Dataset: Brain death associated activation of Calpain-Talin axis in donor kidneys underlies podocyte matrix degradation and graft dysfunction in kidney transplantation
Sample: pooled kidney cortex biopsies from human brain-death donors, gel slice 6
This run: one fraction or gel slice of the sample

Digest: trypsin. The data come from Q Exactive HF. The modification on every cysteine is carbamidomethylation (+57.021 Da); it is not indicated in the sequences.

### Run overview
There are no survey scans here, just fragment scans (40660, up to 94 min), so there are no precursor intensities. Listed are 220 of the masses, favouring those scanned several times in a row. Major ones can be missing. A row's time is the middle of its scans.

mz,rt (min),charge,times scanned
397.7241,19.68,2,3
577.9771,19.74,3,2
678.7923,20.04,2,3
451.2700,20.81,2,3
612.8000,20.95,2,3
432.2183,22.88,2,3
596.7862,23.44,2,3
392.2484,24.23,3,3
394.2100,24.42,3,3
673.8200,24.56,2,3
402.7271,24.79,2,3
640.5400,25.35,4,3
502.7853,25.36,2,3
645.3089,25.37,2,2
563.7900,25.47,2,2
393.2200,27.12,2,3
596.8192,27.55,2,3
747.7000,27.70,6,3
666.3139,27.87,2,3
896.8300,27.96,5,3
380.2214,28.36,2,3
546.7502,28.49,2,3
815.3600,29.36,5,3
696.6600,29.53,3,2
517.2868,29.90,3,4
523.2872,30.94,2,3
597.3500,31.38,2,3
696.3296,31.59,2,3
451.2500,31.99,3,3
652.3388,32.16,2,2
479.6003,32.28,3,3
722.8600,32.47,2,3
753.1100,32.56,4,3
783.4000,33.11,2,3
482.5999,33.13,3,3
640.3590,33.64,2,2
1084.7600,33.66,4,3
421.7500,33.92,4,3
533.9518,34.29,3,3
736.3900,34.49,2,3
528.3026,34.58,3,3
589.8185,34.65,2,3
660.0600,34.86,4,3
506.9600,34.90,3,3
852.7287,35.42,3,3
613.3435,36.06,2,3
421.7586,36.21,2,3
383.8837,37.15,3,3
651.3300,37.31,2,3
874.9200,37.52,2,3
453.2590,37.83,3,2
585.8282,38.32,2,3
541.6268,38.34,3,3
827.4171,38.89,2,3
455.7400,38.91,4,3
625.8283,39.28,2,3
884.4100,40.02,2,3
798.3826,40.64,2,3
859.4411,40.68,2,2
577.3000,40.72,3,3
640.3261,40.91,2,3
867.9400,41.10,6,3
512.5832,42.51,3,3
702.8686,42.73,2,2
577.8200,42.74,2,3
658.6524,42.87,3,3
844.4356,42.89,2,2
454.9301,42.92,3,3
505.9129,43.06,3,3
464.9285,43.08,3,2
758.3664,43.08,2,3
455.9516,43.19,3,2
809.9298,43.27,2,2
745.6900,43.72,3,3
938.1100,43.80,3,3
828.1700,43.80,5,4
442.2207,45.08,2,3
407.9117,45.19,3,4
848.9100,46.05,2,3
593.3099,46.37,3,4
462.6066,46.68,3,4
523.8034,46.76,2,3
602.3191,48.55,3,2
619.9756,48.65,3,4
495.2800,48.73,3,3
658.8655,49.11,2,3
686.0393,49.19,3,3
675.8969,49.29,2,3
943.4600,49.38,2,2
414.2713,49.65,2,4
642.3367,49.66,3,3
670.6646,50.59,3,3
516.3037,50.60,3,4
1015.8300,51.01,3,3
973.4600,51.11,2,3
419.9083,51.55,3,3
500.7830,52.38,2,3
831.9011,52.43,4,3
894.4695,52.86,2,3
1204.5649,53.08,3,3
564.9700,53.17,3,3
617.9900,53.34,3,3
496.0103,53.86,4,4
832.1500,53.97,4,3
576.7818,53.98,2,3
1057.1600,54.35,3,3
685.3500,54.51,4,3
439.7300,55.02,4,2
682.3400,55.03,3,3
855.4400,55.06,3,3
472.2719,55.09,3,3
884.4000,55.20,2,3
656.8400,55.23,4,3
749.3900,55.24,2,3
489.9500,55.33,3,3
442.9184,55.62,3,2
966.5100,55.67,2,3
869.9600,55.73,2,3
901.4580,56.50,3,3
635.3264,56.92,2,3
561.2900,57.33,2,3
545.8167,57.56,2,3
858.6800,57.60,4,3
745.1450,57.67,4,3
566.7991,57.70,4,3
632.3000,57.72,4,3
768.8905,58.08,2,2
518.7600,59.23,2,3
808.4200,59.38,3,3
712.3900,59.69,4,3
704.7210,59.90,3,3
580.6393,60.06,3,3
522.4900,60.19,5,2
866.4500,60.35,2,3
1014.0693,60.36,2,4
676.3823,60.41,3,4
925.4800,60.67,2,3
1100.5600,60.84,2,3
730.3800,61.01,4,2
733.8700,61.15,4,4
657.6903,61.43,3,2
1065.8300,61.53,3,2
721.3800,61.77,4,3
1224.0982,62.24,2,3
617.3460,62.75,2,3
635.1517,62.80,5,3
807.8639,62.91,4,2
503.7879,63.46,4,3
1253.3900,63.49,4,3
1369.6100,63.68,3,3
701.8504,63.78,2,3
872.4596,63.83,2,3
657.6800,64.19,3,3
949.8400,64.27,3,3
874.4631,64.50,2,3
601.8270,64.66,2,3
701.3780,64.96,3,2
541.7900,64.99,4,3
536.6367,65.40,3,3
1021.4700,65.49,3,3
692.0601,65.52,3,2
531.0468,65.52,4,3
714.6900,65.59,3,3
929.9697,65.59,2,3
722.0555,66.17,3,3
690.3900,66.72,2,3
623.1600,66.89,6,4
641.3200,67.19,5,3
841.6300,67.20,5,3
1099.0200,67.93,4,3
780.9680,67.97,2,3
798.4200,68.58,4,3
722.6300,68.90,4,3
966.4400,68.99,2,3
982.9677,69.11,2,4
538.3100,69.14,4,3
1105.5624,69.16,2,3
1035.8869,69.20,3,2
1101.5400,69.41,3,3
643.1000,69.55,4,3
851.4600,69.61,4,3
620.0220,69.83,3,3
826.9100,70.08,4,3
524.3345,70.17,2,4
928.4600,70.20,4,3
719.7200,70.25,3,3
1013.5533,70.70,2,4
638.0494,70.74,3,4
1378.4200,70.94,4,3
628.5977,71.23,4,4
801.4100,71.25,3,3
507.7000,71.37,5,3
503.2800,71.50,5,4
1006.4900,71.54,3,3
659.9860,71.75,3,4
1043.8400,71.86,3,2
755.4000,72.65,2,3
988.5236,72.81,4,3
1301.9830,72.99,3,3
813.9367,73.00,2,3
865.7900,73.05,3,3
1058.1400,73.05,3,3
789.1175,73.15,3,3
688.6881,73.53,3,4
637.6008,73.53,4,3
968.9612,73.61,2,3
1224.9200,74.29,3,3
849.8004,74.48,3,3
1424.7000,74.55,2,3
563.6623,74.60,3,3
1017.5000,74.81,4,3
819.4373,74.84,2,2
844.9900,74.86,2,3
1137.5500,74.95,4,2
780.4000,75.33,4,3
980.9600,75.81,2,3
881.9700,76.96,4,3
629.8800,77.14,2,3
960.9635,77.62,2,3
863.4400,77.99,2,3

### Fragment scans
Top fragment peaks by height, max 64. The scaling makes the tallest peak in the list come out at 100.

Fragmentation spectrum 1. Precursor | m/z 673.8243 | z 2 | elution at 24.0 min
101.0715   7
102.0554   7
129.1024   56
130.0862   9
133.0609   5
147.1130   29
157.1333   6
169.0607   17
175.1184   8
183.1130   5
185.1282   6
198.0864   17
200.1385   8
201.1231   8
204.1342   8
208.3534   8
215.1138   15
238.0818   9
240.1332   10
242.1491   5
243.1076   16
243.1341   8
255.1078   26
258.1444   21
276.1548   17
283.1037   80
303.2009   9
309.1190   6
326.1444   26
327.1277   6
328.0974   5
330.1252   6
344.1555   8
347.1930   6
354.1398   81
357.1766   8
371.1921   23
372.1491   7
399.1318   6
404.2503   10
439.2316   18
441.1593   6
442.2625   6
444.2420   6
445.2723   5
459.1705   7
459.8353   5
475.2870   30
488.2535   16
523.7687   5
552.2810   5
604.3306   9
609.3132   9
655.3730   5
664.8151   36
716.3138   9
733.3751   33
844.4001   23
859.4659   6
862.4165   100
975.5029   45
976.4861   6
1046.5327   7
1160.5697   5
Candidate peptides:
- EGGGAIEEEAKEK (prob. 99%)
Explained peaks: {"862.4165": "y7+", "354.1398": "b5-H2O+", "283.1037": "b4-H2O+", "129.1024": "y1-H2O+", "975.5029": "y8+", "664.8151": "precursor-H2O++", "733.3751": "y6+", "475.2870": "y4+", "147.1130": "y1+", "844.4001": "y7-H2O+", "371.1921": "internal GAIE", "258.1444": "y2-H2O+", "276.1548": "y2+", "169.0607": "b2-H2O+", "243.1076": "internal GGGA", "488.2535": "y8++", "404.2503": "y3+", "130.0862": "y1-NH3+", "604.3306": "y5+", "609.3132": "y12++", "344.1555": "a5+", "243.1341": "internal IE", "200.1385": "internal AK", "102.0554": "a1+", "372.1491": "b5+", "1046.5327": "y9+", "459.1705": "internal EEEA", "185.1282": "internal AI", "157.1333": "internal AI-CO", "1160.5697": "y11+", "242.1491": "internal GAI", "552.2810": "y10++", "523.7687": "y9++"}

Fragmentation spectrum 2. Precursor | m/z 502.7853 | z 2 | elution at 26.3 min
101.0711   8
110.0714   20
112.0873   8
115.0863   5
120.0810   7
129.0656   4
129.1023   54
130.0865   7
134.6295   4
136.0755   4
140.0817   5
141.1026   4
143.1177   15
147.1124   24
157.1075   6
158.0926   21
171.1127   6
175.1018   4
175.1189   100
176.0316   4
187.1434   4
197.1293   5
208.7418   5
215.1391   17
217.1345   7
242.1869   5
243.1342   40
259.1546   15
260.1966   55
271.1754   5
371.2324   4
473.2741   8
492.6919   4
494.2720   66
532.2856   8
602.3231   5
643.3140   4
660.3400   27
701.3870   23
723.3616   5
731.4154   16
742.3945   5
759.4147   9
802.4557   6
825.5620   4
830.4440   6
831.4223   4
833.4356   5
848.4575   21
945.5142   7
Candidate peptides:
- RFVEQVAR (prob. 99%)
Explained peaks: {"175.1189": "y1+", "494.2720": "precursor-NH3++", "660.3400": "b5+", "701.3870": "y6+", "158.0926": "y1-NH3+", "848.4575": "y7+", "731.4154": "a6+", "143.1177": "internal VA-CO", "759.4147": "b6+", "473.2741": "y4+", "532.2856": "b4+", "112.0873": "immonium R-NH3", "101.0711": "immonium Q", "120.0810": "immonium F", "830.4440": "b7+", "171.1127": "internal VA", "802.4557": "a7+", "157.1075": "y1-H2O+", "602.3231": "y5+", "742.3945": "b6-NH3+", "643.3140": "b5-NH3+", "831.4223": "y7-NH3+"}

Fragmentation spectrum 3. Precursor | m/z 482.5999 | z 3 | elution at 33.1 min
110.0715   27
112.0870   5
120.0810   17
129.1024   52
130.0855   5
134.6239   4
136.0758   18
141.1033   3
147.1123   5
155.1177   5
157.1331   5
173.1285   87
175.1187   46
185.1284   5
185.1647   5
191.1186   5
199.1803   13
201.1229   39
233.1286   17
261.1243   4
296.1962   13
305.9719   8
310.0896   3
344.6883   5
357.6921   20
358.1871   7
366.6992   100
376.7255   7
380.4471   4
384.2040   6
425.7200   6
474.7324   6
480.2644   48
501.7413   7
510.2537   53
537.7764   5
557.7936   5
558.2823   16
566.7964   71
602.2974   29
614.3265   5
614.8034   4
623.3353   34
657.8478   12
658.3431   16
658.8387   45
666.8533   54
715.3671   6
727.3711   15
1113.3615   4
Candidate peptides:
- LSIIATDHTYRR (prob. 99%)
Explained peaks: {"366.6992": "y5++", "173.1285": "a2+", "566.7964": "y9++", "666.8533": "y11++", "510.2537": "y8++", "175.1187": "y1+", "201.1229": "b2+", "623.3353": "y10++", "110.0715": "immonium H", "357.6921": "y5-H2O++", "136.0758": "immonium Y", "558.2823": "b10++", "658.3431": "y11-NH3++", "296.1962": "b3-H2O+", "657.8478": "y11-H2O++", "358.1871": "y5-NH3++", "501.7413": "y8-NH3++", "474.7324": "y7++", "715.3671": "y5-NH3+", "614.3265": "y10-H2O++", "185.1284": "internal IA", "557.7936": "y9-H2O++", "112.0870": "immonium R-NH3", "157.1331": "internal IA-CO"}

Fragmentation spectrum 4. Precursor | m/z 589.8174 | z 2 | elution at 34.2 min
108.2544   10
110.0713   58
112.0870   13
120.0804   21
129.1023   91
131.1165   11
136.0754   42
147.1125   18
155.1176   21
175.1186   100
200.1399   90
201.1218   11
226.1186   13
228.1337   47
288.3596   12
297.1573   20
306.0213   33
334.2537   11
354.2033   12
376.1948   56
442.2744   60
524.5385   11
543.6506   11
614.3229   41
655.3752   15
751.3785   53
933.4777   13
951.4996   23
Candidate peptides:
- NISLHGDGPLR (prob. 99%)
Explained peaks: {"175.1186": "y1+", "200.1399": "a2+", "442.2744": "y4+", "110.0713": "immonium H", "376.1948": "y7++", "751.3785": "y7+", "228.1337": "b2+", "614.3229": "y6+", "951.4996": "y9+", "297.1573": "b3-H2O+", "112.0870": "immonium R-NH3", "201.1218": "internal IS"}

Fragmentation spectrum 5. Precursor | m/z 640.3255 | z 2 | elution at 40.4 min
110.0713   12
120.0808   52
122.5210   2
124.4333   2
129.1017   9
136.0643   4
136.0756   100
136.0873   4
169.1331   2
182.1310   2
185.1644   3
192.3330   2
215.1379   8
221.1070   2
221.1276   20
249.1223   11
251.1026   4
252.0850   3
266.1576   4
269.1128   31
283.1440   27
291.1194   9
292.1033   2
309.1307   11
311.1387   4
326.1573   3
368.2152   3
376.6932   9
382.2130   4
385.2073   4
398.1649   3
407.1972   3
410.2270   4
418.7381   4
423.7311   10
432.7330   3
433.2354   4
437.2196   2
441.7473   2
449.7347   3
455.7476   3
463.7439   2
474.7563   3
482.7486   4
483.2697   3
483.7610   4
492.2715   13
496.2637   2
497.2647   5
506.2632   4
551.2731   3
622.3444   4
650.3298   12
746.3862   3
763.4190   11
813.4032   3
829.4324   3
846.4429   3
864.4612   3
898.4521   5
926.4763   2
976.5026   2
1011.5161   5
Candidate peptides:
- GNHKNVLTFYS (prob. 99%)
Explained peaks: {"136.0756": "immonium Y", "120.0808": "immonium F", "269.1128": "y2+", "283.1440": "internal FY-CO", "221.1276": "internal TF-CO", "110.0713": "immonium H", "650.3298": "b6+", "763.4190": "b7+", "309.1307": "b3+", "249.1223": "internal TF", "423.7311": "b8-H2O++", "291.1194": "b3-H2O+", "215.1379": "internal LT", "1011.5161": "b9+", "497.2647": "b9-H2O++", "251.1026": "y2-H2O+", "311.1387": "internal FY", "506.2632": "b9++", "382.2130": "b7++", "266.1576": "internal HK", "551.2731": "b5+", "864.4612": "b8+", "746.3862": "b7-NH3+", "432.7330": "b8++", "398.1649": "y3-H2O+", "846.4429": "b8-H2O+", "292.1033": "b3-NH3+", "437.2196": "b4+"}

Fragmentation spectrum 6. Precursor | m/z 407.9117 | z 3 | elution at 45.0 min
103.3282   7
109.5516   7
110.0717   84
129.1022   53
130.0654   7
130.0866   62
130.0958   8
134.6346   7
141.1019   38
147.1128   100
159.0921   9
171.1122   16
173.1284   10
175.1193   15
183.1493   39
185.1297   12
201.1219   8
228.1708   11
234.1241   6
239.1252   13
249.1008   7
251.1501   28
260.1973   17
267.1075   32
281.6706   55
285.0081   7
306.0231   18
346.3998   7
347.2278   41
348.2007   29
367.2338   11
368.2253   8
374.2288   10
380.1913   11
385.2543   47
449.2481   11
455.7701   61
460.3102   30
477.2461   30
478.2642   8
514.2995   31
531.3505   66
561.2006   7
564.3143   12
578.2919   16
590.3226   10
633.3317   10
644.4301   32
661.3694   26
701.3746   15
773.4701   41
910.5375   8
Candidate peptides:
- TPLHEIALSIK (prob. 99%)
Explained peaks: {"147.1128": "y1+", "110.0717": "immonium H", "531.3505": "y5+", "130.0866": "y1-NH3+", "455.7701": "y8++", "129.1022": "y1-H2O+", "347.2278": "y3+", "773.4701": "y7+", "267.1075": "internal HE", "644.4301": "y6+", "460.3102": "y4+", "477.2461": "internal PLHE", "348.2007": "internal PLH", "251.1501": "internal LH", "661.3694": "internal PLHEIA", "260.1973": "y2+", "578.2919": "b5+", "171.1122": "a2+", "185.1297": "internal IA", "449.2481": "b4+", "380.1913": "internal LHE", "173.1284": "internal LS-CO", "374.2288": "y10+++", "910.5375": "y8+", "201.1219": "internal LS"}

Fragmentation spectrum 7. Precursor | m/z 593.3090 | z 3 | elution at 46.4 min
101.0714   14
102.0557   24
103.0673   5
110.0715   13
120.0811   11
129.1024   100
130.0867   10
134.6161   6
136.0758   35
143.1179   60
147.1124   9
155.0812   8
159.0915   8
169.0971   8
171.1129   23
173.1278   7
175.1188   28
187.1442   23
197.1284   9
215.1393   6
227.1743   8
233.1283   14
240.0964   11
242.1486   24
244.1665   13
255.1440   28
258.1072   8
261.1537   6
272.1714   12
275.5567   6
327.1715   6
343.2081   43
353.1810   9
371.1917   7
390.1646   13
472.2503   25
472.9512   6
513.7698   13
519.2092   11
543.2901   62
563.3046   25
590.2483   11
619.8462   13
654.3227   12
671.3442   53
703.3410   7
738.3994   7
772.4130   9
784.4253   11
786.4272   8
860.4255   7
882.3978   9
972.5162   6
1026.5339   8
Candidate peptides:
- YKPYEEALLQAEAPR (prob. 99%)
Explained peaks: {"543.2901": "y5+", "671.3442": "y6+", "343.2081": "y3+", "136.0758": "immonium Y", "255.1440": "y2-NH3+", "175.1188": "y1+", "472.2503": "y4+", "102.0557": "immonium E", "101.0714": "immonium Q", "390.1646": "internal PYE", "272.1714": "y2+", "654.3227": "y6-NH3+", "784.4253": "y7+", "590.2483": "internal PYEEA", "519.2092": "internal PYEE", "327.1715": "y6-H2O++"}

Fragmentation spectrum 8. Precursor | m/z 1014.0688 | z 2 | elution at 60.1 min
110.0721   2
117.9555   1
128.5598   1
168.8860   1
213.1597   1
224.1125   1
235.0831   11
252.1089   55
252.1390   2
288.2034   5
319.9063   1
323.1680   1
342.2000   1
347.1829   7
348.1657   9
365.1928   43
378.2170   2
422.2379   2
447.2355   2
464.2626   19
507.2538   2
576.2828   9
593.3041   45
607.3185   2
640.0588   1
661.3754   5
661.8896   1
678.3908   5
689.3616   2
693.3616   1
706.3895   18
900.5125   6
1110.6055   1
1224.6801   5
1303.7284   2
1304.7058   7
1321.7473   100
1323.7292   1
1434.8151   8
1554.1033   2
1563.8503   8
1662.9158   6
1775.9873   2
Candidate peptides:
- NHLVEIPPNLPSSLVELR (prob. 90%)
Explained peaks: {"1321.7473": "y12+", "252.1089": "b2+", "593.3041": "b5+", "365.1928": "b3+", "464.2626": "b4+", "706.3895": "b6+", "235.0831": "b2-NH3+", "576.2828": "b5-NH3+", "348.1657": "b3-NH3+", "1434.8151": "y13+", "1304.7058": "y12-NH3+", "347.1829": "b3-H2O+", "900.5125": "y8+", "1224.6801": "b11+", "678.3908": "a6+", "288.2034": "y2+", "661.3754": "y12++", "110.0721": "immonium H", "1303.7284": "y12-H2O+", "447.2355": "b4-NH3+", "422.2379": "internal IPPN", "689.3616": "b6-NH3+", "1110.6055": "b10-NH3+", "224.1125": "a2+", "342.2000": "internal LVE", "213.1597": "internal LV"}

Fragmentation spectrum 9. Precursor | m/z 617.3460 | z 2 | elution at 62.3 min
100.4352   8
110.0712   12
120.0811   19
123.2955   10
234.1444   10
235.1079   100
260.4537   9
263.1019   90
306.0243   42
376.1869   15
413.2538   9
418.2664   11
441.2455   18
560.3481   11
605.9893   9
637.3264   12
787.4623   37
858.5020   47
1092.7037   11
Candidate peptides:
- DFLAGGIAAAISK (prob. 99%)
Explained peaks: {"235.1079": "a2+", "263.1019": "b2+", "858.5020": "y10+", "787.4623": "y9+", "120.0811": "immonium F", "376.1869": "b3+", "560.3481": "y6+", "418.2664": "y4+", "234.1444": "y2+"}

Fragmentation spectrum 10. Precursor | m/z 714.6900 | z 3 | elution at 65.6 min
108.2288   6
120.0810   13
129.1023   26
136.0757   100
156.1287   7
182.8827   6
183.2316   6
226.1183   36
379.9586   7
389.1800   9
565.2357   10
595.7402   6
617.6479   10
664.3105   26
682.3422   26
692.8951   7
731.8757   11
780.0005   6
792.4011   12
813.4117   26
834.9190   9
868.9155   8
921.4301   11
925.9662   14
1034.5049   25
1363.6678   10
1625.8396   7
Candidate peptides:
- AGYPQYVSEILEKVTCER (prob. 99%)
Explained peaks: {"136.0757": "immonium Y", "226.1183": "internal PQ", "813.4117": "y13++", "664.3105": "y5+", "682.3422": "y11++", "1034.5049": "y8+", "925.9662": "y15++", "792.4011": "y6+", "921.4301": "y7+", "731.8757": "y12++", "565.2357": "y4+", "1363.6678": "y11+", "617.6479": "y15+++", "389.1800": "b4+", "868.9155": "y14-NH3++", "1625.8396": "y13+"}

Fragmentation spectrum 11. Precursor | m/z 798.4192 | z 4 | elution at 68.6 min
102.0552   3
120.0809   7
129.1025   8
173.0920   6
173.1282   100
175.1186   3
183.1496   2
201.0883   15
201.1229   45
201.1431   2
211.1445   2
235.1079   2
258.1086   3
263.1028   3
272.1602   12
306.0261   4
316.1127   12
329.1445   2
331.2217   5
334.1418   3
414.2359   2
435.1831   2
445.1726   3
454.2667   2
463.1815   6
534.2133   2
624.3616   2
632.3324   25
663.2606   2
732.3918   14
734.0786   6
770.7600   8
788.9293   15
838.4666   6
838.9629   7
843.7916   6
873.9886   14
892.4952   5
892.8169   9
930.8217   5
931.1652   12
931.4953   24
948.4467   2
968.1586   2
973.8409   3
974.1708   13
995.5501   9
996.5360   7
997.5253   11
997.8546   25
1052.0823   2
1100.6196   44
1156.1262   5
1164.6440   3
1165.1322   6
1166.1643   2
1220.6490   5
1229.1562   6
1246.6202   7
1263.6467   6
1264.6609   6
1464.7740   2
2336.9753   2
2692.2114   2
Candidate peptides:
- SLAEDFAEQPIKDAVITVPVFFNQAERR (prob. 99%)
Explained peaks: {"173.1282": "a2+", "201.1229": "b2+", "1100.6196": "y19++", "997.8546": "y26+++ isotope", "632.3324": "y10++", "931.4953": "y16++", "788.9293": "y13++", "201.0883": "internal AE", "732.3918": "y12++", "873.9886": "y15++", "272.1602": "b3+", "316.1127": "internal AED", "997.5253": "y26+++", "995.5501": "y17++", "838.9629": "y14++ isotope", "1246.6202": "y10-NH3+", "120.0809": "immonium F", "838.4666": "y14++", "734.0786": "y19+++", "173.0920": "internal AE-CO", "1264.6609": "y22++", "1263.6467": "y10+", "1229.1562": "y21++", "463.1815": "internal AEDF", "892.4952": "y23+++", "331.2217": "y2+", "1220.6490": "y21-NH3++", "930.8217": "y24+++", "1156.1262": "y20-NH3++", "175.1186": "y1+", "1164.6440": "y20++", "973.8409": "y25+++", "258.1086": "internal EQ", "263.1028": "internal DF", "102.0552": "immonium E", "334.1418": "internal DFA", "1052.0823": "y18++", "183.1496": "internal PI-CO", "454.2667": "internal PIKD", "235.1079": "internal DF-CO", "414.2359": "internal KDAV", "329.1445": "internal AEQ", "211.1445": "internal PI"}

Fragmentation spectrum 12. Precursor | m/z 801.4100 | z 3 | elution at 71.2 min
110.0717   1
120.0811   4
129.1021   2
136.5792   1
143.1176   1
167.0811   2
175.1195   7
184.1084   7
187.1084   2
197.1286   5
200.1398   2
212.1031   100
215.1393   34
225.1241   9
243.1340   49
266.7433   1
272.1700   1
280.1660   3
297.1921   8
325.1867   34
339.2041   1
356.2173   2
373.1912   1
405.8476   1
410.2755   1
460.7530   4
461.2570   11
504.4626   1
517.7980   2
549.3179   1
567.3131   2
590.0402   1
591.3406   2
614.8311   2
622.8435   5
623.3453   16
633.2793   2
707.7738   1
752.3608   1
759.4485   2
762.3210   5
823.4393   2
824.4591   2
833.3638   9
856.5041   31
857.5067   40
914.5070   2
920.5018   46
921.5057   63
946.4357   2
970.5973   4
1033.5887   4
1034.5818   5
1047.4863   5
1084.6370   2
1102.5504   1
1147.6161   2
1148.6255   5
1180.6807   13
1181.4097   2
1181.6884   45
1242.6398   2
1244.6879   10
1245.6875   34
Candidate peptides:
- MRDVVLSIVNDLTIAESNCPR (prob. 90%)
Explained peaks: {"833.3638": "y7+", "175.1195": "y1+", "762.3210": "y6+", "1047.4863": "y9+", "946.4357": "y8+", "914.5070": "b8+", "633.2793": "y5+", "1242.6398": "b11+", "272.1700": "y2+"}

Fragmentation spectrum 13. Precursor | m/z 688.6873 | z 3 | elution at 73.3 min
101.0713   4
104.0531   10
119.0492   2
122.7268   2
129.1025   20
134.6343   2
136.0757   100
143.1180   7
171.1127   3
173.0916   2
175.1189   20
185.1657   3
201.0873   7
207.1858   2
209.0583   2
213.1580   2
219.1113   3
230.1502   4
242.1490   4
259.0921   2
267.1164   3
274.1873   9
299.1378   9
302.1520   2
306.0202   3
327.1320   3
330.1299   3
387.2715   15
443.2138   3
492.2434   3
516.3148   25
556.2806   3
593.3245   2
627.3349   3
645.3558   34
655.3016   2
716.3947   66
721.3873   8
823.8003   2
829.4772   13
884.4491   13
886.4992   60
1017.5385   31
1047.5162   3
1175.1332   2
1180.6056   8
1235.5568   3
Candidate peptides:
- TKYSLQYYMGLAEELVR (prob. 98%)
Explained peaks: {"136.0757": "immonium Y", "716.3947": "y6+", "886.4992": "y8+", "645.3558": "y5+", "1017.5385": "y9+", "516.3148": "y4+", "175.1189": "y1+", "387.2715": "y3+", "884.4491": "b7+", "829.4772": "y7+", "104.0531": "immonium M", "299.1378": "internal YY-CO", "274.1873": "y2+", "721.3873": "b6+", "1180.6056": "y10+", "143.1180": "internal GL-CO", "201.0873": "internal AE", "230.1502": "b2+", "101.0713": "immonium Q", "242.1490": "internal LQ", "330.1299": "internal AEE", "327.1320": "internal YY", "443.2138": "internal LAEE", "171.1127": "internal GL", "492.2434": "internal YSLQ", "185.1657": "internal LV-CO", "1047.5162": "b8+", "173.0916": "internal AE-CO", "259.0921": "internal EE", "302.1520": "internal MGL", "213.1580": "internal LV", "593.3245": "b5+"}

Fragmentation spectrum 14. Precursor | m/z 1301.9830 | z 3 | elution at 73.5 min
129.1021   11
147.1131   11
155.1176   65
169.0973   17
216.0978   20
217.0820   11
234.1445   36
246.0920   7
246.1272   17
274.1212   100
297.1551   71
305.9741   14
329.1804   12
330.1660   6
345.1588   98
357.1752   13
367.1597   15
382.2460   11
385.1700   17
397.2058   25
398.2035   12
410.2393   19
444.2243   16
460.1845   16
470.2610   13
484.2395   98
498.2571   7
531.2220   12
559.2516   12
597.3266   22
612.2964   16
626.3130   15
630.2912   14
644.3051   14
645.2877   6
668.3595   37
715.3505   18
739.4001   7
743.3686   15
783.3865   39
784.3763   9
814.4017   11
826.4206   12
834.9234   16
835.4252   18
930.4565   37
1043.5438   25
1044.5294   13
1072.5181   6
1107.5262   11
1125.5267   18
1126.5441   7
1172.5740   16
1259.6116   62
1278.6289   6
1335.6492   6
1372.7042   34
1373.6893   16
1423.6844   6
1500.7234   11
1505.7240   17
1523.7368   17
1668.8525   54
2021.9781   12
Candidate peptides:
- [+43.0058]-VMAVDALASSHPLSTPASEINTPAQISELFDAISYSK (prob. 80%)
Explained peaks: {"274.1212": "b2+", "484.2395": "y4+", "345.1588": "b3+", "297.1551": "internal PAQ", "1259.6116": "y11+", "1668.8525": "y15+", "783.3865": "y7+", "668.3595": "y6+", "930.4565": "y8+", "234.1445": "y2+", "1372.7042": "y12+", "397.2058": "y3+", "1043.5438": "y9+", "597.3266": "y5+", "216.0978": "internal NT", "410.2393": "internal PAQI", "835.4252": "y15++ isotope", "1125.5267": "b11+", "1523.7368": "b15+", "385.1700": "internal PASE", "246.1272": "a2+", "1505.7240": "b15-H2O+", "169.0973": "internal PA", "612.2964": "internal PASEIN", "444.2243": "b4+", "1172.5740": "y10+", "834.9234": "y15++", "743.3686": "b7+", "626.3130": "internal PAQISE", "630.2912": "b6+", "357.1752": "internal EIN", "398.2035": "internal TPAQ", "559.2516": "b5+", "329.1804": "internal INT", "826.4206": "y15-NH3++", "1107.5262": "b11-H2O+", "217.0820": "internal SE", "814.4017": "b8+", "129.1021": "y1-H2O+", "147.1131": "y1+", "498.2571": "internal PASEI", "330.1660": "internal SEI", "1335.6492": "b13+"}

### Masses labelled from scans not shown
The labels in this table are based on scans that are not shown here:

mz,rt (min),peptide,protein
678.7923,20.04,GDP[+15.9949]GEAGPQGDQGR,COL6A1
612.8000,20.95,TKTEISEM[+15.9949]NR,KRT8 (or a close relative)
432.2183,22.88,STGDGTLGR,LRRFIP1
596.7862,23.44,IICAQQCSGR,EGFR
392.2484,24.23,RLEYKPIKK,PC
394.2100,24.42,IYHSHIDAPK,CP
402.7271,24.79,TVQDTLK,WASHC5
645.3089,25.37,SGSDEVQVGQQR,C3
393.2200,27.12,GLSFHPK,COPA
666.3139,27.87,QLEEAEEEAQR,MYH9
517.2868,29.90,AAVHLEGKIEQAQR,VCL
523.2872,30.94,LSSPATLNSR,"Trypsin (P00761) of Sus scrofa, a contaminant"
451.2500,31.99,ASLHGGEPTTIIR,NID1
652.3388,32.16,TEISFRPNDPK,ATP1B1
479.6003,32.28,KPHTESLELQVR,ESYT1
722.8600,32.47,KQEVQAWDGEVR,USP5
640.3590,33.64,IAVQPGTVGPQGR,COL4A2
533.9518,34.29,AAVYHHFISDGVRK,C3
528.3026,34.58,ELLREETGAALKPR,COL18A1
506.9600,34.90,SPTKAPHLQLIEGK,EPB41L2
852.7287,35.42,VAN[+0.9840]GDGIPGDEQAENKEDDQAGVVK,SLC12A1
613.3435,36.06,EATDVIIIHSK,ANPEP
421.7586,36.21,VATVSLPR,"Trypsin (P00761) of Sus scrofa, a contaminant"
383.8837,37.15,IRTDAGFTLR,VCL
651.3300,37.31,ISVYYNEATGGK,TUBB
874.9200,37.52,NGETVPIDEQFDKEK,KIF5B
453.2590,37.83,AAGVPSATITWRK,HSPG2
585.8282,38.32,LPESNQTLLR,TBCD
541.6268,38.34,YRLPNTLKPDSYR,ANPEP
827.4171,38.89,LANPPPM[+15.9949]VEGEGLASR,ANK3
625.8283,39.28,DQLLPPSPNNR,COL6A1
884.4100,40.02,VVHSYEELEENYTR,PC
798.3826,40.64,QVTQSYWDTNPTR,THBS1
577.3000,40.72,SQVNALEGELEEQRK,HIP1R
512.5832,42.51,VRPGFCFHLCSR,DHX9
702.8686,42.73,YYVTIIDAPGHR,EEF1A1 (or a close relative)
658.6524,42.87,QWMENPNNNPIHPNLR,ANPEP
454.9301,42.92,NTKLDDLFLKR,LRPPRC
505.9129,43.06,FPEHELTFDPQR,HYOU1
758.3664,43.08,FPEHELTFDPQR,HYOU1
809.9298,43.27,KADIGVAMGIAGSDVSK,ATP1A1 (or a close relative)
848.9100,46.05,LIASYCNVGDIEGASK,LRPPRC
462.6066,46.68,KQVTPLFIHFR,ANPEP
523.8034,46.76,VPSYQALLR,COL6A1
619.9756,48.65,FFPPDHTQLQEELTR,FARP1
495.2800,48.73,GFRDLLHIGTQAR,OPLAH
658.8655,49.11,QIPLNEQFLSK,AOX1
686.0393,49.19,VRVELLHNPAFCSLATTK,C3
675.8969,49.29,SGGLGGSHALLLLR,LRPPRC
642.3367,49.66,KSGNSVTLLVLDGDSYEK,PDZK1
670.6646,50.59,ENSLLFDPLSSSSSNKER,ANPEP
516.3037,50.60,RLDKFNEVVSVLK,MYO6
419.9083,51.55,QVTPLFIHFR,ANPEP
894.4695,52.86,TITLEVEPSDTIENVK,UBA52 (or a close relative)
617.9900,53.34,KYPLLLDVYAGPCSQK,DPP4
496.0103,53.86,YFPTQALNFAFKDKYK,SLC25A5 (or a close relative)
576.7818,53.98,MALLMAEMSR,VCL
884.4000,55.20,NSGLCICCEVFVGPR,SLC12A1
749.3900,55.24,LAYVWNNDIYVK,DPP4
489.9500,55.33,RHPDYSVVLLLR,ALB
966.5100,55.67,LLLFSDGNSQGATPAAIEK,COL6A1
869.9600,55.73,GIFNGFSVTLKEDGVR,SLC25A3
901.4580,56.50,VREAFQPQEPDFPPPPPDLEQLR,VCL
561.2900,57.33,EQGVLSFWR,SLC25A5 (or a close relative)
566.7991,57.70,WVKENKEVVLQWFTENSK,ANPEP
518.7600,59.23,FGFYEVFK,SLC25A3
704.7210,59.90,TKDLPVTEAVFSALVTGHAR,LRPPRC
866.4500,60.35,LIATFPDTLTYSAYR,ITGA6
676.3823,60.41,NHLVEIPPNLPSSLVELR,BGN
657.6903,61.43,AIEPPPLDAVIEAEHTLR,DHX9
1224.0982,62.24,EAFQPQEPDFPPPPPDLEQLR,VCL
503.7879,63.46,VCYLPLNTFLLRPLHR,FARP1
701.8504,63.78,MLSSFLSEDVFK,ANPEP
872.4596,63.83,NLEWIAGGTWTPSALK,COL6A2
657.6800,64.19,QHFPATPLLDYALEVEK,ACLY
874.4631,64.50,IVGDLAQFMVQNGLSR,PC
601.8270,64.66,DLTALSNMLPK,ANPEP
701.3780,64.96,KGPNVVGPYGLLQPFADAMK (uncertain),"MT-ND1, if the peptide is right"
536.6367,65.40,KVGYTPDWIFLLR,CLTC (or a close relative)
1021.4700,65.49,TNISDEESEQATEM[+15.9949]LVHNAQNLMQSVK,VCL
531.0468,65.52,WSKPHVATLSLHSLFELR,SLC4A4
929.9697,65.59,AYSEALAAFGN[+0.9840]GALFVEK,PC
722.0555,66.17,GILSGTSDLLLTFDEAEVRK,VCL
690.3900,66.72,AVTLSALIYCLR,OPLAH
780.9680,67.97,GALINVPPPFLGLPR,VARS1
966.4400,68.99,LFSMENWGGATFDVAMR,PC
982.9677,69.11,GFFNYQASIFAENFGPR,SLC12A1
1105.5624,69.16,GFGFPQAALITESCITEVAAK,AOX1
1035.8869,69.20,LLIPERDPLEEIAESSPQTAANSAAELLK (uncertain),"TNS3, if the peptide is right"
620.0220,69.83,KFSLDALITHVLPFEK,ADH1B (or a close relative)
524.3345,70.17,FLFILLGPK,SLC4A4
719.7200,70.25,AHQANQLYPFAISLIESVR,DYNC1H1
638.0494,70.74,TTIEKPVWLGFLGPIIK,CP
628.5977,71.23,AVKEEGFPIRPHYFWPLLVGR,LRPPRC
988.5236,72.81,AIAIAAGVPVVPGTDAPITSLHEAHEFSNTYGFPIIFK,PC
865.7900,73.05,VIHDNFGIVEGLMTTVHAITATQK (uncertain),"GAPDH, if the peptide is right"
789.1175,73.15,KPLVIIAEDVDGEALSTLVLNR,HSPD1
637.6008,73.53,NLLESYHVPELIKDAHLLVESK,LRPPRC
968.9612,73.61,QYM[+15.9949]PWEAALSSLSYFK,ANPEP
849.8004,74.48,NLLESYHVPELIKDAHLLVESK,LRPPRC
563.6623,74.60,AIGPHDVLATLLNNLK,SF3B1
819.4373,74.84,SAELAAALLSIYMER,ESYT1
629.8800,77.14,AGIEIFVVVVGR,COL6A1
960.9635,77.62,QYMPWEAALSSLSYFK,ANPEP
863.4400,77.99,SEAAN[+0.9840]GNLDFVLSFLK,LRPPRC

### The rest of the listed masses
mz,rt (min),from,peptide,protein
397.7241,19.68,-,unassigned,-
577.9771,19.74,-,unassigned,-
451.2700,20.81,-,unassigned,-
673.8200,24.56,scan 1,EGGGAIEEEAKEK,SMARCC2
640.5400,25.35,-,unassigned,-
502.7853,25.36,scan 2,RFVEQVAR,COL6A2
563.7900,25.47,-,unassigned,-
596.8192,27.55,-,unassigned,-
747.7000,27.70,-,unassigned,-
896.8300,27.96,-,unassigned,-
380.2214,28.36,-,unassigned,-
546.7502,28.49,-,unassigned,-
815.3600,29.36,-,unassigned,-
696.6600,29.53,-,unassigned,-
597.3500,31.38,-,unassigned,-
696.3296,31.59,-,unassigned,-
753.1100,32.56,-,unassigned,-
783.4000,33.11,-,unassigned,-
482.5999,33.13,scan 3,LSIIATDHTYRR,COL6A1
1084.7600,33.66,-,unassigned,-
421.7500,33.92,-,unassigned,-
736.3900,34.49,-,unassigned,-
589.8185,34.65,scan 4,NISLHGDGPLR,PELP1
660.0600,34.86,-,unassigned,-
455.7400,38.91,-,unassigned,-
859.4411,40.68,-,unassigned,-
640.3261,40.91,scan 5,GNHKNVLTFYS,SLC12A1
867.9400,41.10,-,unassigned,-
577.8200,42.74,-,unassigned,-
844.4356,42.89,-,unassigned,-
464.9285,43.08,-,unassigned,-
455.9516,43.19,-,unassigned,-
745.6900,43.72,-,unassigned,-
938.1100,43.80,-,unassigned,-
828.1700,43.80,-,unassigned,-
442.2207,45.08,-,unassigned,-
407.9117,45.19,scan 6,TPLHEIALSIK,DHX9
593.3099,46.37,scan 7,YKPYEEALLQAEAPR,SART3
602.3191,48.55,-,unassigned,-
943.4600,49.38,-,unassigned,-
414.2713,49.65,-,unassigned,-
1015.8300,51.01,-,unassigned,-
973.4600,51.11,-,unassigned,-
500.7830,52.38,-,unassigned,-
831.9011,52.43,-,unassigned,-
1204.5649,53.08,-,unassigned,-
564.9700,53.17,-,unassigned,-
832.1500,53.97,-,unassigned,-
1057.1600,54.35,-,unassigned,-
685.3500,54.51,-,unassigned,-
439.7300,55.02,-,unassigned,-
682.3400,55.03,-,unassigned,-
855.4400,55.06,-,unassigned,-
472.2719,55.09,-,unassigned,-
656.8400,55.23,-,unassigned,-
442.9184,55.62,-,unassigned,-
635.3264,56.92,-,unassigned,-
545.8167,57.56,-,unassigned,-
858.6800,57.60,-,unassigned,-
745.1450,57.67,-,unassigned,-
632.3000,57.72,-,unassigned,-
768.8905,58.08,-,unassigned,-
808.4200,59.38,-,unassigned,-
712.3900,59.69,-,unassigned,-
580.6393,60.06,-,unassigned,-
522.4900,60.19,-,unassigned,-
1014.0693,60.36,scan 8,NHLVEIPPNLPSSLVELR,BGN
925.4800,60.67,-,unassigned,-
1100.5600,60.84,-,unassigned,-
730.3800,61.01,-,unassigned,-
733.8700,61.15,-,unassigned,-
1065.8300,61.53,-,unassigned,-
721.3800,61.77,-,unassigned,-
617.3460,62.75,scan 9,DFLAGGIAAAISK,SLC25A6
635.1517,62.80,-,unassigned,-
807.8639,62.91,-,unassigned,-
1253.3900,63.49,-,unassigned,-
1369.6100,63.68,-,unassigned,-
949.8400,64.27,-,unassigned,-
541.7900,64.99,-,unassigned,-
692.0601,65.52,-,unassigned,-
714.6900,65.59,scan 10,AGYPQYVSEILEKVTCER,LRPPRC
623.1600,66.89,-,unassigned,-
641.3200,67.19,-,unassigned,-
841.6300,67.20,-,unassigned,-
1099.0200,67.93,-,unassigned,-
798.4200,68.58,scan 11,SLAEDFAEQPIKDAVITVPVFFNQAERR,HYOU1
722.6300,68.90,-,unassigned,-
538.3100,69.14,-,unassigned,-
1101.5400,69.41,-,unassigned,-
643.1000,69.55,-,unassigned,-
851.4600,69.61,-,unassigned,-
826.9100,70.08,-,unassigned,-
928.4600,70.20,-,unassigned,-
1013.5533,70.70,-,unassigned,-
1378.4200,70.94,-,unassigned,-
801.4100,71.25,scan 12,MRDVVLSIVNDLTIAESNCPR,COL6A3
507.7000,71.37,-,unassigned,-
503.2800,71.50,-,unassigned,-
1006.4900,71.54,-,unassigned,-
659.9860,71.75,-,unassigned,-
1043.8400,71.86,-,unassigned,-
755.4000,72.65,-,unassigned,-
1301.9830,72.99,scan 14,[+43.0058]-VMAVDALASSHPLSTPASEINTPAQISELFDAISYSK (uncertain),"ANPEP, if the peptide is right"
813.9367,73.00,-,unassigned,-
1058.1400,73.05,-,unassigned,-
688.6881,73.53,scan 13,TKYSLQYYMGLAEELVR,PC
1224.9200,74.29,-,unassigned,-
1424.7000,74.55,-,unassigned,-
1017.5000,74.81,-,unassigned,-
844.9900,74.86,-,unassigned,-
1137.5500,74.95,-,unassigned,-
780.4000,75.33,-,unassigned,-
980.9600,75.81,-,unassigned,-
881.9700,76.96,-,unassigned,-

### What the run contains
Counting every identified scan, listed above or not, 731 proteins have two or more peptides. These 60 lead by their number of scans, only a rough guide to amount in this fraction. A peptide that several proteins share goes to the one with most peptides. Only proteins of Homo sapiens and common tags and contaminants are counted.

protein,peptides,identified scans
"Aminopeptidase N (ANPEP, P15144)",69,207
"Vinculin (VCL, P18206)",104,187
"Leucine-rich PPR motif-containing protein, mitochondrial (LRPPRC, P42704)",101,161
"Pyruvate carboxylase, mitochondrial (PC, P11498)",80,159
"Clathrin heavy chain 1 (CLTC, Q00610)",81,121
"Complement C3 (C3, P01024)",90,116
"Unconventional myosin-VI (MYO6, Q9UM54)",73,99
"Aldehyde oxidase (AOX1, Q06278)",70,96
"Sodium/potassium-transporting ATPase subunit alpha-1 (ATP1A1, P05023)",58,85
"ATP-dependent RNA helicase A (DHX9, Q08211)",56,85
"Collagen alpha-3(VI) chain (COL6A3, P12111)",66,75
"NAD(P) transhydrogenase, mitochondrial (NNT, Q13423)",51,71
"Cullin-associated NEDD8-dissociated protein 1 (CAND1, Q86VP6)",53,70
"Hypoxia up-regulated protein 1 (HYOU1, Q9Y4L1)",46,70
"Collagen alpha-1(VI) chain (COL6A1, P12109)",38,68
"Coatomer subunit alpha (COPA, P53621)",51,67
"Dynactin subunit 1 (DCTN1, Q14203)",47,62
"Kinectin (KTN1, Q86UP2)",55,61
"Valine--tRNA ligase (VARS1, P26640)",44,60
"Myosin-9 (MYH9, P35579)",55,59
"Ubiquitin-like modifier-activating enzyme 1 (UBA1, P22314)",45,58
"Protein transport protein Sec31A (SEC31A, O94979)",39,56
"Basement membrane-specific heparan sulfate proteoglycan core protein (HSPG2, P98160)",42,53
"Microtubule-associated protein 4 (MAP4, P27816)",42,52
"Solute carrier family 12 member 1 (SLC12A1, Q13621)",34,51
"5-oxoprolinase (OPLAH, O14841)",43,50
"Vigilin (HDLBP, Q00341)",41,50
"FERM, ARHGEF and pleckstrin domain-containing protein 1 (FARP1, Q9Y4F1)",39,50
"Albumin (ALB, P02768)",37,48
"Filamin-A (FLNA, P21333)",44,47
"Nidogen-1 (NID1, P14543)",38,47
"Glutamyl aminopeptidase (ENPEP, Q07075)",37,47
"ADP/ATP translocase 2 (SLC25A5, P05141)",29,47
"Electrogenic sodium bicarbonate cotransporter 1 (SLC4A4, Q9Y6R1)",30,46
"Biglycan (BGN, P21810)",23,45
"Complement factor H (CFH, P08603)",33,43
"Extended synaptotagmin-1 (ESYT1, Q9BSJ8)",32,43
"Golgi apparatus protein 1 (GLG1, Q92896)",34,42
"Integrin beta-1 (ITGB1, P05556)",30,42
"ATP-citrate synthase (ACLY, P53396)",35,41
"Myosin light chain kinase, smooth muscle (MYLK, Q15746)",31,41
"Ceruloplasmin (CP, P00450)",30,41
"Unconventional myosin-Ic (MYO1C, O00159)",38,40
"Spectrin beta chain, non-erythrocytic 1 (SPTBN1, Q01082)",39,39
"Splicing factor 3B subunit 1 (SF3B1, O75533)",34,39
"Collagen alpha-2(VI) chain (COL6A2, P12110)",28,39
"Spectrin alpha chain, non-erythrocytic 1 (SPTAN1, Q13813)",36,38
"Cytoplasmic FMR1-interacting protein 1 (CYFIP1, Q7L576)",31,38
"Dipeptidyl peptidase 4 (DPP4, P27487)",30,38
"Talin-1 (TLN1, Q9Y490)",36,37
"ATP-dependent translocase ABCB1 (ABCB1, P08183)",32,37
"Huntingtin-interacting protein 1-related protein (HIP1R, O75146)",32,35
"Protein flightless-1 homolog (FLII, Q13045)",31,35
"Isoleucine--tRNA ligase, cytoplasmic (IARS1, P41252)",31,35
"Constitutive coactivator of PPAR-gamma-like protein 1 (FAM120A, Q9NZB2)",28,35
"DNA-dependent protein kinase catalytic subunit (PRKDC, P78527)",33,34
"Cingulin-like protein 1 (CGNL1, Q0VF96)",30,34
"Cytoplasmic dynein 1 heavy chain 1 (DYNC1H1, Q14204)",33,33
"Integrin alpha-6 (ITGA6, P23229)",28,33
"Plectin (PLEC, Q15149)",31,32